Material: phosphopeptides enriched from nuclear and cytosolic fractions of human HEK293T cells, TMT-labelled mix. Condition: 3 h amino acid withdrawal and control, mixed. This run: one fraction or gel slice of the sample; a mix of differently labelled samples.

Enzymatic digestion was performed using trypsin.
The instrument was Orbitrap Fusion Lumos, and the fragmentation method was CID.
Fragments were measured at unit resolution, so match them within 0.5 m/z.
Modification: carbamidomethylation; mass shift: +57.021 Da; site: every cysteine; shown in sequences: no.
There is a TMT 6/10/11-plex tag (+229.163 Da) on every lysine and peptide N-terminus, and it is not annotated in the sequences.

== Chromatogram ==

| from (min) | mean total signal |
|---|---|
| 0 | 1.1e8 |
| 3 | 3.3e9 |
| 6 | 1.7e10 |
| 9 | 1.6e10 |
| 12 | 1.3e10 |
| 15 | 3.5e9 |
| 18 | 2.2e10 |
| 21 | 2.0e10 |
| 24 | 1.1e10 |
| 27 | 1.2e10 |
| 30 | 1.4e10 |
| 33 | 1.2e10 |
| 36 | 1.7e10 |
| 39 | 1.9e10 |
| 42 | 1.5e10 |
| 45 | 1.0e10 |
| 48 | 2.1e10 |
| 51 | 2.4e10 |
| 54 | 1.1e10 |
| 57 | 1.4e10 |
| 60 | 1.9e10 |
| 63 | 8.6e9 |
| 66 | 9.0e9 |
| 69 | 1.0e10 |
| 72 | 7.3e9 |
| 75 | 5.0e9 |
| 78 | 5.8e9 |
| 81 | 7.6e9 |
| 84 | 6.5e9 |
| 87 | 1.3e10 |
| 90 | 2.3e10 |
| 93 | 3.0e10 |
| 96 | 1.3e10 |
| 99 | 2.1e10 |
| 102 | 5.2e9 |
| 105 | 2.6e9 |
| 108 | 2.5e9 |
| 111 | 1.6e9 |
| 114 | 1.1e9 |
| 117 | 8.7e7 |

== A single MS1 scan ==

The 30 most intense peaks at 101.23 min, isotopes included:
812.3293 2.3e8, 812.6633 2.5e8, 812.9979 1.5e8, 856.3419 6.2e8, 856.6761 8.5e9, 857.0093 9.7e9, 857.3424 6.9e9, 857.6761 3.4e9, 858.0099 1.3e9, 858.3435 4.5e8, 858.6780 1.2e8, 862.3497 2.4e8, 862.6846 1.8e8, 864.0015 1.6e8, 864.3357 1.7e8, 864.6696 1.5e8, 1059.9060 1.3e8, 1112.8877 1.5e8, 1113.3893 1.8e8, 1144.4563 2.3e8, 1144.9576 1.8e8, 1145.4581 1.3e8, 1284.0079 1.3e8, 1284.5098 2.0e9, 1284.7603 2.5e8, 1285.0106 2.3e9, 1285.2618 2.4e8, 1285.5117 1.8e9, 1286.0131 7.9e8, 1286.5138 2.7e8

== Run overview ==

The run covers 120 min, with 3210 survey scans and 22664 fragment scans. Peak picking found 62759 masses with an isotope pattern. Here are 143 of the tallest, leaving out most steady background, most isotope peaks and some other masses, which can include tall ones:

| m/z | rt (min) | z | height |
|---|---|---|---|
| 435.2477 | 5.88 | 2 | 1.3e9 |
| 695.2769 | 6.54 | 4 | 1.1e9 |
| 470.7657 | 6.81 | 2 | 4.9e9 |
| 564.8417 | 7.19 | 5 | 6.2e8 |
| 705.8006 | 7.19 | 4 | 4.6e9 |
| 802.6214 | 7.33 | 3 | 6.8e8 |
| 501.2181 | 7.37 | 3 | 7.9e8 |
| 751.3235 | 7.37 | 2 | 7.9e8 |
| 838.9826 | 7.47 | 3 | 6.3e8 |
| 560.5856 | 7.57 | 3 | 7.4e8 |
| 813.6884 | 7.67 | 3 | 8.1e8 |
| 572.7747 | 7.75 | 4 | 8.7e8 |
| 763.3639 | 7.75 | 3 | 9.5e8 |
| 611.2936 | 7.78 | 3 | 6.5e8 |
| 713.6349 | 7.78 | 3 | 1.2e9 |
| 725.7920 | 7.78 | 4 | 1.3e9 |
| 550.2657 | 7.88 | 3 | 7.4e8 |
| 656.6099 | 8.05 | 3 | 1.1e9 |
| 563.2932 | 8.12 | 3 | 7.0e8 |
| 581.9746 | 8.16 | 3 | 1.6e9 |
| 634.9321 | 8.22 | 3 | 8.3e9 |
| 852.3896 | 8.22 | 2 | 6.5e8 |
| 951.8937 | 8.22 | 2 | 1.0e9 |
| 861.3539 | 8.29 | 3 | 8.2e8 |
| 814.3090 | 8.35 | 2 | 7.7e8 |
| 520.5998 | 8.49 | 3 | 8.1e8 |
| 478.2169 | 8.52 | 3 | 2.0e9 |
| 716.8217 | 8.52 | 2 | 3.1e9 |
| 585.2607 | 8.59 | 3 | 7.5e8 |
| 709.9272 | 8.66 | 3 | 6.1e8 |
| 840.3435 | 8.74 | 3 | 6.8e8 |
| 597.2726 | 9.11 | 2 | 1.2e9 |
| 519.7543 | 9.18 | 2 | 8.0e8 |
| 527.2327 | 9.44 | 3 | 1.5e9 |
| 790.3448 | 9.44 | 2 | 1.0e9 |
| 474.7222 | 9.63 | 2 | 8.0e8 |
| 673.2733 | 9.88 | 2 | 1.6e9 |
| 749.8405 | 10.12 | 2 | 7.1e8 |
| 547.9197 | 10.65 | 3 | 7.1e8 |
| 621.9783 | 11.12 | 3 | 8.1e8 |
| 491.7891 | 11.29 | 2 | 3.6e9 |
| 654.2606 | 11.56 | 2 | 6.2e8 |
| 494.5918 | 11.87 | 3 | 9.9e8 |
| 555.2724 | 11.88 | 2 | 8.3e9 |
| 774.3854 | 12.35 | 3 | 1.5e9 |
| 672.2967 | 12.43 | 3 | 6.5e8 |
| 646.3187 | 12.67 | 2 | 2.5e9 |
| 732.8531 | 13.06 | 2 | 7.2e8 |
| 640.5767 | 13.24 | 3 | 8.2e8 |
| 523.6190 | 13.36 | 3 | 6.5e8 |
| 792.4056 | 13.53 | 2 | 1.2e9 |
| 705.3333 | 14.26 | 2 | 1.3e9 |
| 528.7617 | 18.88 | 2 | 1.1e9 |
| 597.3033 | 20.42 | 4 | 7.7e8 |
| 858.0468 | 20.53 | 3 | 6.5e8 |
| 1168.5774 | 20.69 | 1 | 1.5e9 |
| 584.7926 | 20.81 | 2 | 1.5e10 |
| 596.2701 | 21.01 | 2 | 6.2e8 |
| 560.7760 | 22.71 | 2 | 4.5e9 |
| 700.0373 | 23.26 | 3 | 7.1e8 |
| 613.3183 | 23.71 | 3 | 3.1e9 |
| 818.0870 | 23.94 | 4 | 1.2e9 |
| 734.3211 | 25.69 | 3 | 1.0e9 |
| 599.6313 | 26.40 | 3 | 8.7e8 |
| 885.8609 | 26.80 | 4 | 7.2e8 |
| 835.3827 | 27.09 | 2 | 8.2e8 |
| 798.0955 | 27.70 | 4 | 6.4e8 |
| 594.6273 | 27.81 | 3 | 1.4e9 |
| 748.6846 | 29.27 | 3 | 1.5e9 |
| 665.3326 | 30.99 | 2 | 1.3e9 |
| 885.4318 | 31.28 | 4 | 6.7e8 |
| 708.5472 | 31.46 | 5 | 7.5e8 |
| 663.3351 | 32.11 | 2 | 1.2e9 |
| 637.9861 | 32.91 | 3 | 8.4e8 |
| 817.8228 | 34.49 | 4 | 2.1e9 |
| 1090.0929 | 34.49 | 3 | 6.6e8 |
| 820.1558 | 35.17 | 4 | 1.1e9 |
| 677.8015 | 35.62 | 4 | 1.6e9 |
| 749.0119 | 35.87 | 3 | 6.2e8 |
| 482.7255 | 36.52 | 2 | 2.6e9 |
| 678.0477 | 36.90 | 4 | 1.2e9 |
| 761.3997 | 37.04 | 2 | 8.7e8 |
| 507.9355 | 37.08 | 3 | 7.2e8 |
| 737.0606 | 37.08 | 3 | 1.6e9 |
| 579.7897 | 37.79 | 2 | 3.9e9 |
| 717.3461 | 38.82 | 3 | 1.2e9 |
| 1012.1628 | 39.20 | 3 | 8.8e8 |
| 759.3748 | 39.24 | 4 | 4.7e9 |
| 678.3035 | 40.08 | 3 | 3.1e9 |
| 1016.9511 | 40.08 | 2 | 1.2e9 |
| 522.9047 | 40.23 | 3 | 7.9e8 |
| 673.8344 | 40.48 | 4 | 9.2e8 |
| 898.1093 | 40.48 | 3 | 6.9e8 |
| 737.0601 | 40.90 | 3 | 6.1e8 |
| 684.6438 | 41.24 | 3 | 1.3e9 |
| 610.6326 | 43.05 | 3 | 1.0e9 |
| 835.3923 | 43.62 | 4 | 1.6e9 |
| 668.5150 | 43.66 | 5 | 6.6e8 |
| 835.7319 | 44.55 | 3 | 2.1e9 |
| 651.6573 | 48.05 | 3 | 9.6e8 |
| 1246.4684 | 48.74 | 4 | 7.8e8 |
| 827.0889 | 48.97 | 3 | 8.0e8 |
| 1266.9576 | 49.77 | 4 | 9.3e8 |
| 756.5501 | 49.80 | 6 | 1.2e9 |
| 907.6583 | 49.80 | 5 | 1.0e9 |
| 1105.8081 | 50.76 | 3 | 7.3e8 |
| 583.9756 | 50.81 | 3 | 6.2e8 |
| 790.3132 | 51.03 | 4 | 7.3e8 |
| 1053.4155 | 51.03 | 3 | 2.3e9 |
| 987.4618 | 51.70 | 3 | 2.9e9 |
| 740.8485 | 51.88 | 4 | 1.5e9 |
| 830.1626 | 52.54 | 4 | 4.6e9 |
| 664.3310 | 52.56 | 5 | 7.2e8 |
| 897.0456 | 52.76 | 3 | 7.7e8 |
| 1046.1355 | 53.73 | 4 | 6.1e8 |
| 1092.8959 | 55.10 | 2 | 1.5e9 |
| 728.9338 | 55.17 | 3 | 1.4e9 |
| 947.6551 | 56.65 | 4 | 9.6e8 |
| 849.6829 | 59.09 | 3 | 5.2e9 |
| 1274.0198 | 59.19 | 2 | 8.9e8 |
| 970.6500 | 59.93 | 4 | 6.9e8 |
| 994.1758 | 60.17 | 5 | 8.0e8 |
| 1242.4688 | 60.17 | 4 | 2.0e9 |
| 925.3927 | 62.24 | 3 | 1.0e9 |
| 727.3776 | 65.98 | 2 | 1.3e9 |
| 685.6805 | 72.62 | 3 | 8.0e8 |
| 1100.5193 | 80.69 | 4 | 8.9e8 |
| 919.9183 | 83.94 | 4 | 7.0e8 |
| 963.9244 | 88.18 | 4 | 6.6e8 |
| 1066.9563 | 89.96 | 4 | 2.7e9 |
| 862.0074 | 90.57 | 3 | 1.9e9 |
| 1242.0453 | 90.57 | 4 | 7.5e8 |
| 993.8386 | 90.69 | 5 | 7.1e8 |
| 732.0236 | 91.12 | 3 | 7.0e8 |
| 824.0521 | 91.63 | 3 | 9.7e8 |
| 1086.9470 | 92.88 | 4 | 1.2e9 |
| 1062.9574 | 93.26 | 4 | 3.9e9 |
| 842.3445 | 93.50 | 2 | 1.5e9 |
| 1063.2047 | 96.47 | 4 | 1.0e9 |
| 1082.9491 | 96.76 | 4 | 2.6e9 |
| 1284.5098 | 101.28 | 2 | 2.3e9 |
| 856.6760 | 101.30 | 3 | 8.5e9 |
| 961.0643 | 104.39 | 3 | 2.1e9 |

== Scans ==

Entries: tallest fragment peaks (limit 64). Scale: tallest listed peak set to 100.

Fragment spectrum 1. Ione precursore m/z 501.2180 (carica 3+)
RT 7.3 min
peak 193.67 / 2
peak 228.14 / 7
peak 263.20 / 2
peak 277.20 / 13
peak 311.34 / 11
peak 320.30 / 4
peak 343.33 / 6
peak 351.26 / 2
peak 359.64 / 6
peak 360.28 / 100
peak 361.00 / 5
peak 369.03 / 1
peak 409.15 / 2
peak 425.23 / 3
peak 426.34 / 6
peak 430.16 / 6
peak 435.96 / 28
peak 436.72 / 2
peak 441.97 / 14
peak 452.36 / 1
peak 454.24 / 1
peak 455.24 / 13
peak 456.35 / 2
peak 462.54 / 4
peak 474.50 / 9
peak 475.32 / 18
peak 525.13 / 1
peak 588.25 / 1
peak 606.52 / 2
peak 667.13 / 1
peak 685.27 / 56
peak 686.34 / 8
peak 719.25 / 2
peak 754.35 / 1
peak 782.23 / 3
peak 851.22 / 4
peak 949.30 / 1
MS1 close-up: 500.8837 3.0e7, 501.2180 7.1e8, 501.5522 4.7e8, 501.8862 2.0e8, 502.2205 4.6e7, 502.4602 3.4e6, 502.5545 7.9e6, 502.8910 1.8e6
What each peak is: 425.23: y3 +YSR; 588.25: y4 +Y; 685.27: y5 +P; 343.33: y5(2+); 475.32: y7(2+) +PS(ph); 754.35: y6-H3PO4; 426.34: y7-H3PO4(2+); 455.24: b2-H3PO4; 228.14: b2-H3PO4(2+); 719.25: b4-H3PO4; 360.28: b4-H3PO4(2+); 456.35: b2-H3PO4 iso1; 686.34: y5 iso1
Peptide call: RS(ph)PS(ph)PYYSR
ID confidence: secure, 99%

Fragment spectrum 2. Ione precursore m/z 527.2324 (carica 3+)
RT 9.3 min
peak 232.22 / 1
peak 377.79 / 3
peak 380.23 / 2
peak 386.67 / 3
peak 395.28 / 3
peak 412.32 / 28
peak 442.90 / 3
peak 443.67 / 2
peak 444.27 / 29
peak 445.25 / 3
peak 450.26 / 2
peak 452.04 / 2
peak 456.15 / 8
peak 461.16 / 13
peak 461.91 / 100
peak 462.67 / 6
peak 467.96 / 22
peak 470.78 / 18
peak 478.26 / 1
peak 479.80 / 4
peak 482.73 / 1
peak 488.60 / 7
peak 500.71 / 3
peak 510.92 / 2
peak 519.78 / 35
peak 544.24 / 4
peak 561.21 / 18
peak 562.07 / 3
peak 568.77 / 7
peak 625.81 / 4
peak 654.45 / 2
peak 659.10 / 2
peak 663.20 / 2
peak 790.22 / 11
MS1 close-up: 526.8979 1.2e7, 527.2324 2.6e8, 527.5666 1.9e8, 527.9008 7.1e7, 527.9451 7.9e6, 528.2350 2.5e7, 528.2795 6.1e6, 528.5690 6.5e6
What each peak is: 395.28: y3 +YGR; 659.10: y5 +PS(ph); 568.77: y9(2+); 444.27: b2 +VD; 377.79: b5(2+) +GPR; 561.21: y5-H3PO4; 442.90: y7-H3PO4(2+); 519.78: y9-H3PO4(2+); 412.32: b6-H3PO4(2+); 500.71: b7-H2O(2+); 625.81: b9-H3PO4(2+); 461.16: b6(2+) or b7-H3PO4(2+); 445.25: b2 iso1
Peptide call: VDGPRS(ph)PS(ph)YGR
ID confidence: secure, 98%

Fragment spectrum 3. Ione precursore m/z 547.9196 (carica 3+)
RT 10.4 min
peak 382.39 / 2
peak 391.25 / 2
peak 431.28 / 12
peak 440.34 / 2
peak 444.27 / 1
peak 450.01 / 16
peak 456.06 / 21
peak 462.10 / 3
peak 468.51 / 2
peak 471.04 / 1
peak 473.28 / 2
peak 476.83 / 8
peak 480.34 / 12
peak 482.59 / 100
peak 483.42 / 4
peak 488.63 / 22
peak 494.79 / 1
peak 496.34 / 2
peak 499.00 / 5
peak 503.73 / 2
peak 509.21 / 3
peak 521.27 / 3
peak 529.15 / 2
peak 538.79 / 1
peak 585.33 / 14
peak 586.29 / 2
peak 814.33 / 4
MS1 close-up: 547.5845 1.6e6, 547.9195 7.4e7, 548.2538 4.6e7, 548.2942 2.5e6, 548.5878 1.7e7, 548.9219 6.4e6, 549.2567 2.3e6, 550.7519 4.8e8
What each peak is: 585.33: y5; 462.10: y7(2+) +RT(ph); 496.34: y8-H3PO4(2+); 480.34: b5-H3PO4(2+); 586.29: y5 iso1
Peptide call: S(ph)RS(ph)RT(ph)PLISR
ID confidence: uncertain, 45%
Alternative assignments: SRS(ph)RT(ph)PLIS(ph)R (outside chance, 5%)
Same sequence; the site is what is uncertain.

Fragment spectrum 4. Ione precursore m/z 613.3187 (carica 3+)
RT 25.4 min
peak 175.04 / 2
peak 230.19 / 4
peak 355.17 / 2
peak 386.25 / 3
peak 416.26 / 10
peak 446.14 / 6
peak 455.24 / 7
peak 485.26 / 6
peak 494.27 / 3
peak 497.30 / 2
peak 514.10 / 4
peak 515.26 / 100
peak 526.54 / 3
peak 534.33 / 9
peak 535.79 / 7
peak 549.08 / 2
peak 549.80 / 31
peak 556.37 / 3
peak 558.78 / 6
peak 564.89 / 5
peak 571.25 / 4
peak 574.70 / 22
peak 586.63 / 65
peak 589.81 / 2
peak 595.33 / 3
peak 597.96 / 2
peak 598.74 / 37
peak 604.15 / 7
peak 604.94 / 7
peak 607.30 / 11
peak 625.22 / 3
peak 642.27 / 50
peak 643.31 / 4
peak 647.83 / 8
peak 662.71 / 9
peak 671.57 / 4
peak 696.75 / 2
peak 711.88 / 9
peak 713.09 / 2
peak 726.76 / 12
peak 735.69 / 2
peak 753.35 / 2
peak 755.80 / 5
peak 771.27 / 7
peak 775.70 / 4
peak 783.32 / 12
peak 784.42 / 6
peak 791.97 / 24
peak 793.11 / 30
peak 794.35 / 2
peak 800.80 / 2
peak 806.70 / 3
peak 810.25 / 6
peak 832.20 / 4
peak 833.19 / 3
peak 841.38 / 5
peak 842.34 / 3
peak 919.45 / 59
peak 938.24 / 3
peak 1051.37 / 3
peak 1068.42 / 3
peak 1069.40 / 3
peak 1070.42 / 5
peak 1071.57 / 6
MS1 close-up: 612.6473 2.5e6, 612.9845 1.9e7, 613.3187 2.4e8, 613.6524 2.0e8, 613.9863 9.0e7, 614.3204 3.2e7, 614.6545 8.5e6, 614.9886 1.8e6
What each peak is: 175.04: y1 +R; 416.26: y3 +QL; 642.27: y5 +PE; 771.27: y6 +E; 386.25: y6(2+); 564.89: y7(2+) +K; 696.75: y9(2+) +S(ph)P; 446.14: b2 +SE; 534.33: b5(2+) +S(ph)PK; 598.74: b6(2+) +E; 711.88: b8(2+) +PE; 515.26: b3-H3PO4; 485.26: b5-H3PO4(2+); 549.80: b6-H3PO4(2+); 662.71: b8-H3PO4(2+); 726.76: b9-H3PO4(2+); 783.32: b10-H3PO4(2+); 607.30: prec-H2O(3+); 643.31: y5 iso1
Peptide call: SES(ph)PKEPEQLR
ID confidence: secure, 98%

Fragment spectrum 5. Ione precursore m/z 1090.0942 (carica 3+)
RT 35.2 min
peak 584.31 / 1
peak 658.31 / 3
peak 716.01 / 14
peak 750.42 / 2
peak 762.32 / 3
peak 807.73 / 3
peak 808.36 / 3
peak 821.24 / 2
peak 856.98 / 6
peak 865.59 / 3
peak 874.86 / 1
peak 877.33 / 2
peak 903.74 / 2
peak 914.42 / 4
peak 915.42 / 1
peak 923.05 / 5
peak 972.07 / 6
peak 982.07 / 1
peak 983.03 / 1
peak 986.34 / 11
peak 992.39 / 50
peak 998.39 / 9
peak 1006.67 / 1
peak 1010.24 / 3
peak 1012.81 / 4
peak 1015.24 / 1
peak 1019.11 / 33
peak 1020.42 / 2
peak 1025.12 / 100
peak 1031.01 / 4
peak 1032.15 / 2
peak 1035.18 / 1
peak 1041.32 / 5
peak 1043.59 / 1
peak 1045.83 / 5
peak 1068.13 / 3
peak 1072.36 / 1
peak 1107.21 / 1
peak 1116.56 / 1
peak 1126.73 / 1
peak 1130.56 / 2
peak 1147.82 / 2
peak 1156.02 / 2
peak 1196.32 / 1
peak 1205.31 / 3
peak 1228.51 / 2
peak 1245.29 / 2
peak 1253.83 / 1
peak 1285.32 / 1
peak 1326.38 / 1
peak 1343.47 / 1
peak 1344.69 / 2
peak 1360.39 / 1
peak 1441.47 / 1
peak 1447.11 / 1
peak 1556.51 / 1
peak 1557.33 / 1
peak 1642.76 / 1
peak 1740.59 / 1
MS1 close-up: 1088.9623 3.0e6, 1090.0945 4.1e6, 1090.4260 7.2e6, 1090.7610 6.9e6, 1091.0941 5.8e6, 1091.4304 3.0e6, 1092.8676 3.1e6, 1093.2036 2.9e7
What each peak is: 762.32: y4; 992.39: y6 +DD; 1156.02: y14(2+); 658.31: b7(2+); 716.01: b8(2+) +D; 856.98: b10(2+) +S(ph)D; 914.42: b11(2+) +D; 972.07: b12(2+) +D; 1740.59: y12-H3PO4; 808.36: b10-H3PO4(2+); 865.59: b11-H3PO4(2+); 923.05: b12-H3PO4(2+); 1205.31: b16-H3PO4(2+)
Peptide call: GFEEEHKDS(ph)DDDS(ph)S(ph)DDEQEK
ID confidence: secure, 98%

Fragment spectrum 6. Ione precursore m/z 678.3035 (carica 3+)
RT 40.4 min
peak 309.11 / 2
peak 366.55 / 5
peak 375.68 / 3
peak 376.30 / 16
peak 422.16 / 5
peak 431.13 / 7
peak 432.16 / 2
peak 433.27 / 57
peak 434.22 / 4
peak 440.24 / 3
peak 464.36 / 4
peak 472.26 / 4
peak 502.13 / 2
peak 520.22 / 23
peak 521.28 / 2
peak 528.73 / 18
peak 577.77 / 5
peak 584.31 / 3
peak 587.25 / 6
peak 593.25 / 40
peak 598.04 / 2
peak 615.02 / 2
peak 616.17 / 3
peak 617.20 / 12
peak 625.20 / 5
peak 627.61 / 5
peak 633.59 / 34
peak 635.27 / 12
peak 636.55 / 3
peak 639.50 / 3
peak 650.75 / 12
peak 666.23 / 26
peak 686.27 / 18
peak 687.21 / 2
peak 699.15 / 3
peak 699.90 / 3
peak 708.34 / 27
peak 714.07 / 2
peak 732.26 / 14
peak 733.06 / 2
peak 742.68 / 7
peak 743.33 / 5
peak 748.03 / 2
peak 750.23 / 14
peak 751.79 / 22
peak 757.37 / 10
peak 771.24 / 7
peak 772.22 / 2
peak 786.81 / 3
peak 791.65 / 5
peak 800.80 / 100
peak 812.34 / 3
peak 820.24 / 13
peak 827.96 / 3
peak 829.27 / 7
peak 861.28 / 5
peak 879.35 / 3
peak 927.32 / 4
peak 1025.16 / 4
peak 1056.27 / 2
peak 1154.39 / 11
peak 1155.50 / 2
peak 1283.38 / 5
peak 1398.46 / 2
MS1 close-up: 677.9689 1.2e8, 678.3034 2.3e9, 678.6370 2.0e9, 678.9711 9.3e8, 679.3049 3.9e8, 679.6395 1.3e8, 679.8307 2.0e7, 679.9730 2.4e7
What each peak is: 376.30: y1 +K; 433.27: y2 +G; 520.22: y3 +S; 635.27: y4 +D; 750.23: y5 +D; 375.68: y5(2+); 879.35: y6 +E; 440.24: y6(2+); 472.26: b2 +IE; 587.25: b3 +D; 686.27: b4 +V; 743.33: b5 +G; 1154.39: b8 +S(ph)DE; 577.77: b8(2+); 1283.38: b9 +E; 1398.46: b10 +D; 699.90: b10(2+); 757.37: b11(2+) +D; 800.80: b12(2+) +S; 829.27: b13(2+) +G; 617.20: y4-H2O; 861.28: y6-H2O; 625.20: y10-H3PO4(2+); 812.34: b6-H3PO4; 927.32: b7-H3PO4; 464.36: b7-H3PO4(2+); 528.73: b8-H3PO4(2+); 593.25: b9-H3PO4(2+); 633.59: b9-H2O(2+); 650.75: b10-H3PO4(2+); 708.34: b11-H3PO4(2+); 751.79: b12-H3PO4(2+); 820.24: b13-H2O(2+); 732.26: y5-H2O or y12-H3PO4(2+); 434.22: y2 iso1; 521.28: y3 iso1; 687.21: b4 iso1; 1155.50: b8 iso1
Peptide call: IEDVGS(ph)DEEDDSGK
ID confidence: secure, 99%

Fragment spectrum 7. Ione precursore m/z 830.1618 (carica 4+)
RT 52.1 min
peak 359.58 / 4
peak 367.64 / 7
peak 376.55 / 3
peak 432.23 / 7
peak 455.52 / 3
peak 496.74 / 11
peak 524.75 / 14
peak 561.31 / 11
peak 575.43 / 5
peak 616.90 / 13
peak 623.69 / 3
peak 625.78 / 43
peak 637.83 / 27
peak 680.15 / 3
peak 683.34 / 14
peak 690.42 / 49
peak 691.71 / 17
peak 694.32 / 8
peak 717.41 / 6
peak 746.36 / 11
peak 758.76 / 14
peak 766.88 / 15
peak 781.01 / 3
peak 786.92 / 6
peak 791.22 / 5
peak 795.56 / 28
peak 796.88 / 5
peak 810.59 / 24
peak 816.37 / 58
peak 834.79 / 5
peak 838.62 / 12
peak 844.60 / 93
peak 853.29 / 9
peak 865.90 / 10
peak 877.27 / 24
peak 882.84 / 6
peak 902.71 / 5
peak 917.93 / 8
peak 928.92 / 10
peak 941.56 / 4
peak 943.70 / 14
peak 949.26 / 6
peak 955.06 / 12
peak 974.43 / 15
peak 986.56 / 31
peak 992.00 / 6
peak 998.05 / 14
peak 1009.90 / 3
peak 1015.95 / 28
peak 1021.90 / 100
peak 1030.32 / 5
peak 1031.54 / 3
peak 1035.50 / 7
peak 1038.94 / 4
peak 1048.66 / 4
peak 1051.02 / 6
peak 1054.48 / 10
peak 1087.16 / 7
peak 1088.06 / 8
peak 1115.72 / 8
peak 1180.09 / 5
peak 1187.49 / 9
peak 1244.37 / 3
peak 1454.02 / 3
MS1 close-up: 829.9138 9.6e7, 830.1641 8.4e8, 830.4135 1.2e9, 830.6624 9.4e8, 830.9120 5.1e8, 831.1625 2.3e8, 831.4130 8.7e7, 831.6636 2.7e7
What each peak is: 561.31: y5(2+); 625.78: y6(2+) +E; 683.34: y7(2+) +D; 844.60: y10(2+) +VGS(ph); 575.43: b3 +ESE; 690.42: b4 +D; 524.75: b5(2+) +K; 637.83: b7(2+) +PE; 694.32: b8(2+) +I; 758.76: b9(2+) +E; 816.37: b10(2+) +D; 865.90: b11(2+) +V; 717.41: y8-H3PO4(2+); 853.29: y11-H3PO4(2+); 1087.16: y15-H3PO4(2+); 928.92: b13-H3PO4(2+); 1244.37: b18-H3PO4(2+); 974.43: y13-H3PO4(2+) or y4-NH3
Peptide call: ESEDKPEIEDVGS(ph)DEEEEKK
ID confidence: secure, 99%

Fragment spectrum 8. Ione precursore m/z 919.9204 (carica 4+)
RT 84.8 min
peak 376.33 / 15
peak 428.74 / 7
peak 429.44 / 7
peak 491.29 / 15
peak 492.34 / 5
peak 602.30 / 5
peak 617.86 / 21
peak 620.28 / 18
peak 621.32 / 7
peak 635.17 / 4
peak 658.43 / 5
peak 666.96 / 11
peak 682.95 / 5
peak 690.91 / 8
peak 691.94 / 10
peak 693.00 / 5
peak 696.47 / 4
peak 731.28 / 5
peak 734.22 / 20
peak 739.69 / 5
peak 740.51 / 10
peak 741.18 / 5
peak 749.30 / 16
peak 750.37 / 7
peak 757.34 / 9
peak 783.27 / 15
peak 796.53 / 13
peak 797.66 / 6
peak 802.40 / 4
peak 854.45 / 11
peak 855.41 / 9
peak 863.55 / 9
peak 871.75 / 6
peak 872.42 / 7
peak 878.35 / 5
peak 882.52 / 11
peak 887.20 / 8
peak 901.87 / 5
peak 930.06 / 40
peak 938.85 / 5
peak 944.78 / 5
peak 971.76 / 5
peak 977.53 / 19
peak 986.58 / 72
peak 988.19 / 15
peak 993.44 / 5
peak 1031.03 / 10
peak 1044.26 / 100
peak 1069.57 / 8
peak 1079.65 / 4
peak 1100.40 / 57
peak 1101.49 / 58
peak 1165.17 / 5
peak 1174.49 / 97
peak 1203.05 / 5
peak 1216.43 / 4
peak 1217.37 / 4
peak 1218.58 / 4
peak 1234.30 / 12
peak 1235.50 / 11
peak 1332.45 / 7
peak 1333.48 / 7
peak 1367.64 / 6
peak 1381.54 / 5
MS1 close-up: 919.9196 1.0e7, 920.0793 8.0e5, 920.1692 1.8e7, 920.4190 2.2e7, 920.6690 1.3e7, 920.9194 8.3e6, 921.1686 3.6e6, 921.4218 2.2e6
What each peak is: 376.33: y1 +K; 491.29: y2 +D; 620.28: y3 +E; 749.30: y4 +E; 878.35: y5 +E; 796.53: y11(2+); 428.74: b4(2+); 757.34: b10(2+); 1100.40: b16(2+); 602.30: y3-H2O; 690.91: y10-H3PO4(2+); 492.34: y2 iso1; 621.32: y3 iso1; 750.37: y4 iso1
Peptide call: KPATPAEDDEDDDIDLFGS(ph)DNEEEDK
ID confidence: probable, 85%

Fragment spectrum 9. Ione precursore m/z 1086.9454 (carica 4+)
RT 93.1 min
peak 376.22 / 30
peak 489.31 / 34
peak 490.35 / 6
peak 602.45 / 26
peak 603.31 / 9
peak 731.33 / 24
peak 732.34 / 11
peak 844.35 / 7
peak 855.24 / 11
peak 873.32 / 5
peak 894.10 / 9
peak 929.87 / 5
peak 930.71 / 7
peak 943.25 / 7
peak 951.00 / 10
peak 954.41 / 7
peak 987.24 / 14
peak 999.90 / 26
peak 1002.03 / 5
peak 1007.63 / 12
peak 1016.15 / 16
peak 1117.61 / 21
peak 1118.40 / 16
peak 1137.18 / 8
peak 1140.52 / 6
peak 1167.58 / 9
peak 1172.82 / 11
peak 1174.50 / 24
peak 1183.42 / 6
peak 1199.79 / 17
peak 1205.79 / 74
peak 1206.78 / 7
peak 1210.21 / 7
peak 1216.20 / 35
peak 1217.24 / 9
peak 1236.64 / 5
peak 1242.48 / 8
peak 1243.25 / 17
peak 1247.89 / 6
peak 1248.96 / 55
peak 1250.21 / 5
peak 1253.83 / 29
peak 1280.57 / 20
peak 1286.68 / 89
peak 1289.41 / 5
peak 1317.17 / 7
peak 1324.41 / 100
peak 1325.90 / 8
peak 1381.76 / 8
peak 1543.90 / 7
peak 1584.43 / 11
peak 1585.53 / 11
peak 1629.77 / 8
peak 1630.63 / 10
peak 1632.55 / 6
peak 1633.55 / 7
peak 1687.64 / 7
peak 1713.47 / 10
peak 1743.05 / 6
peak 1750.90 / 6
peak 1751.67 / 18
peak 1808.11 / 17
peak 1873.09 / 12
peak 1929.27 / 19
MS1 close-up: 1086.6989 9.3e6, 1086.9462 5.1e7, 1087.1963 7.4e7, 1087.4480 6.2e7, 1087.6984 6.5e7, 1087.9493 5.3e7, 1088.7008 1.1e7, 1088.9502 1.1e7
What each peak is: 376.22: y1 +K; 489.31: y2 +I; 602.45: y3 +L; 731.33: y4 +E; 844.35: y5 +L; 1117.61: y17(2+); 1174.50: y18(2+) +L; 1280.57: y32(3+); 987.24: b7; 1584.43: b12; 1713.47: b13 +E; 943.25: b15(2+) +GD; 999.90: b16(2+) +L; 1286.68: b21(2+); 1543.90: b25(2+); 1629.77: b27(2+) +GD; 1750.90: b29(2+) +DQ; 1808.11: b30(2+) +L; 1242.48: y9-NH3; 1630.63: y27-H3PO4(2+); 1247.89: y32-H3PO4(3+); 951.00: b16-H3PO4(2+); 1007.63: b17-H3PO4(2+); 490.35: y2 iso1; 603.31: y3 iso1; 732.34: y4 iso1; 1585.53: b12 iso1
Peptide call: M(ox)ES(ph)EGGADDS(ph)AEEGDLLDDDDNEDRGDDQLELIK
ID confidence: probable, 90%

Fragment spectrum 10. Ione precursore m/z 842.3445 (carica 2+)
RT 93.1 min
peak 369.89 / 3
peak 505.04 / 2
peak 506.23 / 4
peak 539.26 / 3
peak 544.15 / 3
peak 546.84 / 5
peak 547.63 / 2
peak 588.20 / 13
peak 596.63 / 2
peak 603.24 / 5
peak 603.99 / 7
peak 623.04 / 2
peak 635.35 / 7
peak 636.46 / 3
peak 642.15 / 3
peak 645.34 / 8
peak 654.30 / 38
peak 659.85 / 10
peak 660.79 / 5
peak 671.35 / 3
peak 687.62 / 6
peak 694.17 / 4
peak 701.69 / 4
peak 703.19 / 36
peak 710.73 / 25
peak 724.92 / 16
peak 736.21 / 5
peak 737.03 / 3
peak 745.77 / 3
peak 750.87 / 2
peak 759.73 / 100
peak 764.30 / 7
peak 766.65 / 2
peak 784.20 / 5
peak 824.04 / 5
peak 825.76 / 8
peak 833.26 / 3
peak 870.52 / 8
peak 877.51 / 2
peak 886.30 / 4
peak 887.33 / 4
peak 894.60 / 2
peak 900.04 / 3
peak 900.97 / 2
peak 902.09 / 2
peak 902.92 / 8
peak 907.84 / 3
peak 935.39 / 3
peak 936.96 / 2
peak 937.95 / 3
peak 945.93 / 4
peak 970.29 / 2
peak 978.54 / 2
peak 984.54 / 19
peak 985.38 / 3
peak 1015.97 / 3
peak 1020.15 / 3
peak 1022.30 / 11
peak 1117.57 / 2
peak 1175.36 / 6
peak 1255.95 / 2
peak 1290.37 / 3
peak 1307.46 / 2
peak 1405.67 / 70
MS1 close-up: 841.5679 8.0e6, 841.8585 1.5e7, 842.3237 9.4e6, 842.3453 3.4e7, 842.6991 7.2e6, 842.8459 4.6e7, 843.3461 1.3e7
What each peak is: 506.23: b2 +YL; 635.35: b3 +E; 764.30: b4 +E; 1175.36: b7 +S(ph)DE; 1290.37: b8 +D; 1405.67: b9 +D; 1307.46: b9-H3PO4; 654.30: b9-H3PO4(2+); 636.46: b3 iso1
Peptide call: YLEES(ph)DEDDLF
ID confidence: probable, 90%

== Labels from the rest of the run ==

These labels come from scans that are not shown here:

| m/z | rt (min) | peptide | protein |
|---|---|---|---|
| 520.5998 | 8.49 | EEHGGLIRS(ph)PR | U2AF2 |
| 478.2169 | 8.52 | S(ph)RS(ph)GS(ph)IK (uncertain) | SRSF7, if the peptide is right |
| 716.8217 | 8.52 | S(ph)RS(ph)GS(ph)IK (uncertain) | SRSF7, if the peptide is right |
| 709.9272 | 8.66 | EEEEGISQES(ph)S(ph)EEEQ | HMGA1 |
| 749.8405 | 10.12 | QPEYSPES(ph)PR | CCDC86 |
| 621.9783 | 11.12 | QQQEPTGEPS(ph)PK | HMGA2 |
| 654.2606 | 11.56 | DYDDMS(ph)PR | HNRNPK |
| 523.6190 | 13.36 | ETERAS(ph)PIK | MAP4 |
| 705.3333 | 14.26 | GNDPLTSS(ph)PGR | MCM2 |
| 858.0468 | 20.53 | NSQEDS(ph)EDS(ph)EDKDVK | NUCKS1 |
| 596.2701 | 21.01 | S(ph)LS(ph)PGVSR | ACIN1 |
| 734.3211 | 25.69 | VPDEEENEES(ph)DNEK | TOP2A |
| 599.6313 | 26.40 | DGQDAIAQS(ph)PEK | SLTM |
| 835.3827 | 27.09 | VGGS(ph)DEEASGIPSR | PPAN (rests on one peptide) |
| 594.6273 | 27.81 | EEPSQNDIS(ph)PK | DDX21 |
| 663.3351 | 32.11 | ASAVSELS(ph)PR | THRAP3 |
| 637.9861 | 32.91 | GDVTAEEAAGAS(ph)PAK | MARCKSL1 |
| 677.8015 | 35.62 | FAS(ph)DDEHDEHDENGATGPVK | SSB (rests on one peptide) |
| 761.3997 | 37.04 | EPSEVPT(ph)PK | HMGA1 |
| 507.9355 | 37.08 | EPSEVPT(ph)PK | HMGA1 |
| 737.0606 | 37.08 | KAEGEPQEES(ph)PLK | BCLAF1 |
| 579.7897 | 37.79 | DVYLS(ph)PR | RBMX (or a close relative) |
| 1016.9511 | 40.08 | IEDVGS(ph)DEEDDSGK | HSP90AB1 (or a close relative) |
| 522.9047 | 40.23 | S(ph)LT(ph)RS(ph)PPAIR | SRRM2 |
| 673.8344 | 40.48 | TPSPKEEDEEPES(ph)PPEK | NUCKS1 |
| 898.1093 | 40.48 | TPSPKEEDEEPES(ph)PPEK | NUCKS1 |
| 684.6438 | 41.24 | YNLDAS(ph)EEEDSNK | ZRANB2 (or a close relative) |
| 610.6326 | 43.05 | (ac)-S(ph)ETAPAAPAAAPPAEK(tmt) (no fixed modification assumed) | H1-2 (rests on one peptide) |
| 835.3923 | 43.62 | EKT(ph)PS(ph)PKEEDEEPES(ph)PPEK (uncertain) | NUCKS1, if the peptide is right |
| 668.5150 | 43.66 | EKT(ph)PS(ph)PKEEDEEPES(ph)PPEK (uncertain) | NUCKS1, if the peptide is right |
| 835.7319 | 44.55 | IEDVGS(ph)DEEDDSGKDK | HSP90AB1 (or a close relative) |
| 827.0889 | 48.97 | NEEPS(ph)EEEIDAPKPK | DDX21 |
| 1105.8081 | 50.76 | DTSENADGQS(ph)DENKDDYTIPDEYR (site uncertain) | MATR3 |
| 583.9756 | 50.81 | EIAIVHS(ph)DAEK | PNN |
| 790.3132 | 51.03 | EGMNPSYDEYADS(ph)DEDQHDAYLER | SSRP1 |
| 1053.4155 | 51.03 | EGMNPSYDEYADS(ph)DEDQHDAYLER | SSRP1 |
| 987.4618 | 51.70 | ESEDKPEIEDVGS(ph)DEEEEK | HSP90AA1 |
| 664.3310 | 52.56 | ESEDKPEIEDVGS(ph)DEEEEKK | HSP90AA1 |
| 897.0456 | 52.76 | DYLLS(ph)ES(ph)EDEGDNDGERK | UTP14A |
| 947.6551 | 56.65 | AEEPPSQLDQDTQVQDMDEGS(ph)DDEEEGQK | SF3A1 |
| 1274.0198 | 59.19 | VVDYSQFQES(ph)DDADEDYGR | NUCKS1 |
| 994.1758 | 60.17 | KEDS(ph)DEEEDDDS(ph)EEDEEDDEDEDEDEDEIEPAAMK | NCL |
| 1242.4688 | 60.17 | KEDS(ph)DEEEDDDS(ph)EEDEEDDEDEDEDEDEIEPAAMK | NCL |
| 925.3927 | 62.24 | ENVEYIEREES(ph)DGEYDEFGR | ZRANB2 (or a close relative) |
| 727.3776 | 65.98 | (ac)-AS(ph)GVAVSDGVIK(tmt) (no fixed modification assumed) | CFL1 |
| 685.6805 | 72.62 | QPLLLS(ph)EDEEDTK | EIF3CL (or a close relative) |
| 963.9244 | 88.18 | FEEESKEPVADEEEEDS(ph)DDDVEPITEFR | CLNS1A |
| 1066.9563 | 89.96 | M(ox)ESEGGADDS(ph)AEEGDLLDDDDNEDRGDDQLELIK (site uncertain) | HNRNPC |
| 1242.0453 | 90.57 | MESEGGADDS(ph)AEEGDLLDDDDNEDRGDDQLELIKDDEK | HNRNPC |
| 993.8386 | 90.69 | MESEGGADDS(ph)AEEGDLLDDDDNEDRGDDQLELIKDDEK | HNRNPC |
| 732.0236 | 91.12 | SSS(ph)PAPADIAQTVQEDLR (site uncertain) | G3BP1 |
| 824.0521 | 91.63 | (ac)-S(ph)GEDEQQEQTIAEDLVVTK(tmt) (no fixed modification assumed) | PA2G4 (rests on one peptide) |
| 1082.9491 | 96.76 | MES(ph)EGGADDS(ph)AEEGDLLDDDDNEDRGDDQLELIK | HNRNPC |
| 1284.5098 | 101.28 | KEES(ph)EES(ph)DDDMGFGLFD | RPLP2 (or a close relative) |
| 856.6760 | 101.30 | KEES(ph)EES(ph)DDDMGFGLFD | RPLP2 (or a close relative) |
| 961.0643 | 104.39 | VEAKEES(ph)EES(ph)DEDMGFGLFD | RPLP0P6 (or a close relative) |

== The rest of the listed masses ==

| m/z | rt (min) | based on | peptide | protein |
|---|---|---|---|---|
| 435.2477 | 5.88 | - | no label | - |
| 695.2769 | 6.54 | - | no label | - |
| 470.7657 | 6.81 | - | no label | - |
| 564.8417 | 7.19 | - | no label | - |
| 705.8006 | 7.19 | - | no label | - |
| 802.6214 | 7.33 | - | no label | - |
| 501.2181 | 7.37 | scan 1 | RS(ph)PS(ph)PYYSR | TRA2A (or a close relative) |
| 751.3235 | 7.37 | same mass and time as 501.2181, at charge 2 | RS(ph)PS(ph)PYYSR | TRA2A (or a close relative) |
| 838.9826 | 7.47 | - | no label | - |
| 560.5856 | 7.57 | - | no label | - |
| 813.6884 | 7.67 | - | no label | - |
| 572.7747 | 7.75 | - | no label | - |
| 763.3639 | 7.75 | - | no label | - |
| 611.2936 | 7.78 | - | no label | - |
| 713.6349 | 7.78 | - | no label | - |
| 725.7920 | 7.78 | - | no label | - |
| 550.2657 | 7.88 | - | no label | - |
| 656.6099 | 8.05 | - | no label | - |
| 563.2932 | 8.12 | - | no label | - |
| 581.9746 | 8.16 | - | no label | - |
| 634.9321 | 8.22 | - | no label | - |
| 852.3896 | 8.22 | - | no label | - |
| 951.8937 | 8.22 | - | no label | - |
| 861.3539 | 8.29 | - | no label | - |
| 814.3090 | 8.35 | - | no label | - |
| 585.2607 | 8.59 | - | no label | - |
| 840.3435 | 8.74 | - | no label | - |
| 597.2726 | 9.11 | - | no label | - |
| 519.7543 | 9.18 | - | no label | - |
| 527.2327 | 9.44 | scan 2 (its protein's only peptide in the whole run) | VDGPRS(ph)PS(ph)YGR | SRSF1 (rests on one peptide) |
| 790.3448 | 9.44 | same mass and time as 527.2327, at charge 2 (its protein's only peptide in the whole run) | VDGPRS(ph)PS(ph)YGR | SRSF1 (rests on one peptide) |
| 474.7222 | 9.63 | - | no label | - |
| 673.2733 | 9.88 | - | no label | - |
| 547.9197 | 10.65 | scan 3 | S(ph)RS(ph)RT(ph)PLISR (only a guess) | SRRM2, if the peptide is right |
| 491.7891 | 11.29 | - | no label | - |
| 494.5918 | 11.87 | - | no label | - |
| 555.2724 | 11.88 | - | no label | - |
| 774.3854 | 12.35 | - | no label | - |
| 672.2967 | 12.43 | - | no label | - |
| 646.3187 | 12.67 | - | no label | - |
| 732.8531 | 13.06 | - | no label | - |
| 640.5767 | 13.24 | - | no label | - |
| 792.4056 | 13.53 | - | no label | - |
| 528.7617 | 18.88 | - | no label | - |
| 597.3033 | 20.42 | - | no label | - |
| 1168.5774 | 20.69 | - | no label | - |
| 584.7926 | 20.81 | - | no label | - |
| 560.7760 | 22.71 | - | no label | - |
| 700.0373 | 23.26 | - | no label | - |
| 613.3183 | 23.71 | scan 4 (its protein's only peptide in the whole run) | SES(ph)PKEPEQLR | HNRNPA1 (or a close relative) (rests on one peptide) |
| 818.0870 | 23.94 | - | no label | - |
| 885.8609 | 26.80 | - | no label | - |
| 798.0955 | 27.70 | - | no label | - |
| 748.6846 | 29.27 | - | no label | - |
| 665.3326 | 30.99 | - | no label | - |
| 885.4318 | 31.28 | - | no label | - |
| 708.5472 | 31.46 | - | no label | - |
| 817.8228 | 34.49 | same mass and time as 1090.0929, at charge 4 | GFEEEHKDS(ph)DDDS(ph)S(ph)DDEQEK | SF3B2 |
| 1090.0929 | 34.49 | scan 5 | GFEEEHKDS(ph)DDDS(ph)S(ph)DDEQEK | SF3B2 |
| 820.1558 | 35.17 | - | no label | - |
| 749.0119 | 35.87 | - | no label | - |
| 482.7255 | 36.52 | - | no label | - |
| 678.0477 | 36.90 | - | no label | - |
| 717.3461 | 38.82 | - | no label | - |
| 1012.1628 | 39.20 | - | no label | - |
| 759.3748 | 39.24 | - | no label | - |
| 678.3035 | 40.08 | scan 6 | IEDVGS(ph)DEEDDSGK | HSP90AB1 (or a close relative) |
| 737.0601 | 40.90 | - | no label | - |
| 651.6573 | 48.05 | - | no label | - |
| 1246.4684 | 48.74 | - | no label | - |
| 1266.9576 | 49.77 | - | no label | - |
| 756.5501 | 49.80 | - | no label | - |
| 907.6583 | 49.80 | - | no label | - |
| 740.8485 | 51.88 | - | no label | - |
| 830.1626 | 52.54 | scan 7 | ESEDKPEIEDVGS(ph)DEEEEKK | HSP90AA1 |
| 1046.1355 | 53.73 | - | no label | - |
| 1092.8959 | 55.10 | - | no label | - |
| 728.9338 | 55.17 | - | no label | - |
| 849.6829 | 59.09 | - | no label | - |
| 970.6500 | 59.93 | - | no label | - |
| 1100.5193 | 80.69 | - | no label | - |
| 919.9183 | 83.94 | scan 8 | KPATPAEDDEDDDIDLFGS(ph)DNEEEDK | EEF1D |
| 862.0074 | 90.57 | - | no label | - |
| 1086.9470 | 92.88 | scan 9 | M(ox)ES(ph)EGGADDS(ph)AEEGDLLDDDDNEDRGDDQLELIK | HNRNPC |
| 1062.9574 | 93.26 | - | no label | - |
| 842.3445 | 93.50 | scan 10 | YLEES(ph)DEDDLF | TOP2A |
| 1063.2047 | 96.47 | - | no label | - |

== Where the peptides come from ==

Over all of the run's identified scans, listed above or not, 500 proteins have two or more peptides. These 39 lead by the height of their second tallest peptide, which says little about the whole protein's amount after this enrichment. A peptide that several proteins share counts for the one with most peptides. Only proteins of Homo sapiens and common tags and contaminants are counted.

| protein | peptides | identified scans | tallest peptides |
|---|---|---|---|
| Heat shock protein HSP 90-alpha (HSP90AA1, P07900) | 7 | 16 | 4.6e9 2.9e9 4.3e8 |
| Heat shock protein HSP 90-beta (HSP90AB1, P08238) | 8 | 17 | 3.1e9 2.1e9 2.5e8 |
| Nuclear ubiquitous casein and cyclin-dependent kinase substrate 1 (NUCKS1, Q9H1E3) | 27 | 104 | 1.6e9 1.6e9 8.9e8 |
| DNA replication licensing factor MCM2 (MCM2, P49736) | 11 | 30 | 2.3e9 1.3e9 1.8e8 |
| Bcl-2-associated transcription factor 1 (BCLAF1, Q9NYF8) | 14 | 31 | 1.6e9 1.1e9 8.2e8 |
| DNA topoisomerase 2-alpha (TOP2A, P11388) | 10 | 21 | 1.5e9 1.0e9 4.1e8 |
| Isoform 2 of Zinc finger Ran-binding domain-containing protein 2 (ZRANB2, O95218-2) | 5 | 14 | 1.3e9 1.0e9 4.9e8 |
| Nucleolar RNA helicase 2 (DDX21, Q9NR30) | 9 | 27 | 1.4e9 8.0e8 3.6e8 |
| Heterogeneous nuclear ribonucleoproteins C1/C2 (HNRNPC, P07910) | 13 | 61 | 2.7e9 7.5e8 3.1e8 |
| Serine/arginine repetitive matrix protein 2 (SRRM2, Q9UQ35) | 56 | 105 | 7.9e8 7.1e8 4.6e8 |
| High mobility group protein HMG-I/HMG-Y (HMGA1, P17096) | 3 | 8 | 8.7e8 6.1e8 1.1e7 |
| Ras GTPase-activating protein-binding protein 1 (G3BP1, Q13283) | 3 | 6 | 7.0e8 5.2e8 8.7e6 |
| High mobility group protein HMGI-C (HMGA2, P52926) | 2 | 6 | 8.1e8 5.2e8 |
| Nucleolin (NCL, P19338) | 5 | 47 | 2.0e9 5.1e8 1.1e8 |
| Serine/arginine repetitive matrix protein 1 (SRRM1, Q8IYB3) | 27 | 51 | 5.1e8 4.6e8 4.0e8 |
| Treacle protein (TCOF1, Q13428) | 6 | 16 | 5.0e8 4.6e8 2.8e7 |
| Eukaryotic translation initiation factor 5B (EIF5B, O60841) | 11 | 26 | 3.9e8 3.9e8 1.6e8 |
| Coiled-coil domain-containing protein 86 (CCDC86, Q9H6F5) | 5 | 9 | 7.1e8 3.9e8 9.8e7 |
| DNA replication licensing factor MCM3 (MCM3, P25205) | 4 | 18 | 5.0e8 3.8e8 6.7e7 |
| Thyroid hormone receptor-associated protein 3 (THRAP3, Q9Y2W1) | 7 | 13 | 1.2e9 3.8e8 2.9e7 |
| Calnexin (CANX, P27824) | 4 | 12 | 3.4e9 3.8e8 1.3e8 |
| Splicing factor 3B subunit 1 (SF3B1, O75533) | 4 | 15 | 3.5e8 3.2e8 1.6e8 |
| Apoptotic chromatin condensation inducer in the nucleus (ACIN1, Q9UKV3) | 11 | 19 | 6.2e8 3.1e8 1.8e8 |
| Heterogeneous nuclear ribonucleoprotein K (HNRNPK, P61978) | 2 | 6 | 6.2e8 3.1e8 |
| Splicing factor 3A subunit 1 (SF3A1, Q15459) | 4 | 45 | 9.6e8 2.9e8 1.1e8 |
| Membrane-associated progesterone receptor component 1 (PGRMC1, O00264) | 5 | 11 | 5.0e8 2.9e8 2.4e8 |
| Mediator of DNA damage checkpoint protein 1 (MDC1, Q14676) | 14 | 30 | 3.7e8 2.8e8 5.3e7 |
| 17S U2 SnRNP complex component HTATSF1 (HTATSF1, O43719) | 11 | 20 | 3.1e8 2.8e8 1.5e8 |
| Microfibrillar-associated protein 1 (MFAP1, P55081) | 4 | 11 | 7.8e8 2.5e8 1.5e7 |
| PC4 and SFRS1-interacting protein (PSIP1, O75475) | 6 | 10 | 3.2e8 2.5e8 8.3e7 |
| Serine/arginine-rich splicing factor 7 (SRSF7, Q16629) | 7 | 9 | 3.1e9 2.4e8 1.9e8 |
| Serine/threonine-protein kinase PRP4 homolog (PRP4K, Q13523) | 9 | 17 | 3.4e8 2.2e8 2.0e8 |
| Serine/arginine-rich splicing factor 6 (SRSF6, Q13247) | 3 | 4 | 2.8e8 2.2e8 2.5e7 |
| Putative ribosomal protein uL10-like (RPLP0P6, Q8NHW5) (or a close relative) | 2 | 17 | 2.1e9 2.1e8 |
| Nucleolar protein 56 (NOP56, O00567) | 2 | 13 | 2.6e8 2.1e8 |
| Nucleolar protein 8 (NOL8, Q76FK4) | 7 | 16 | 2.1e8 1.9e8 1.7e8 |
| Splicing factor 3B subunit 2 (SF3B2, Q13435) | 4 | 15 | 6.6e8 1.9e8 1.5e7 |
| Protein IWS1 homolog (IWS1, Q96ST2) | 16 | 36 | 1.9e8 1.8e8 1.6e8 |
| U3 small nucleolar RNA-associated protein 14 homolog A (UTP14A, Q9BVJ6) | 5 | 14 | 7.7e8 1.8e8 2.3e7 |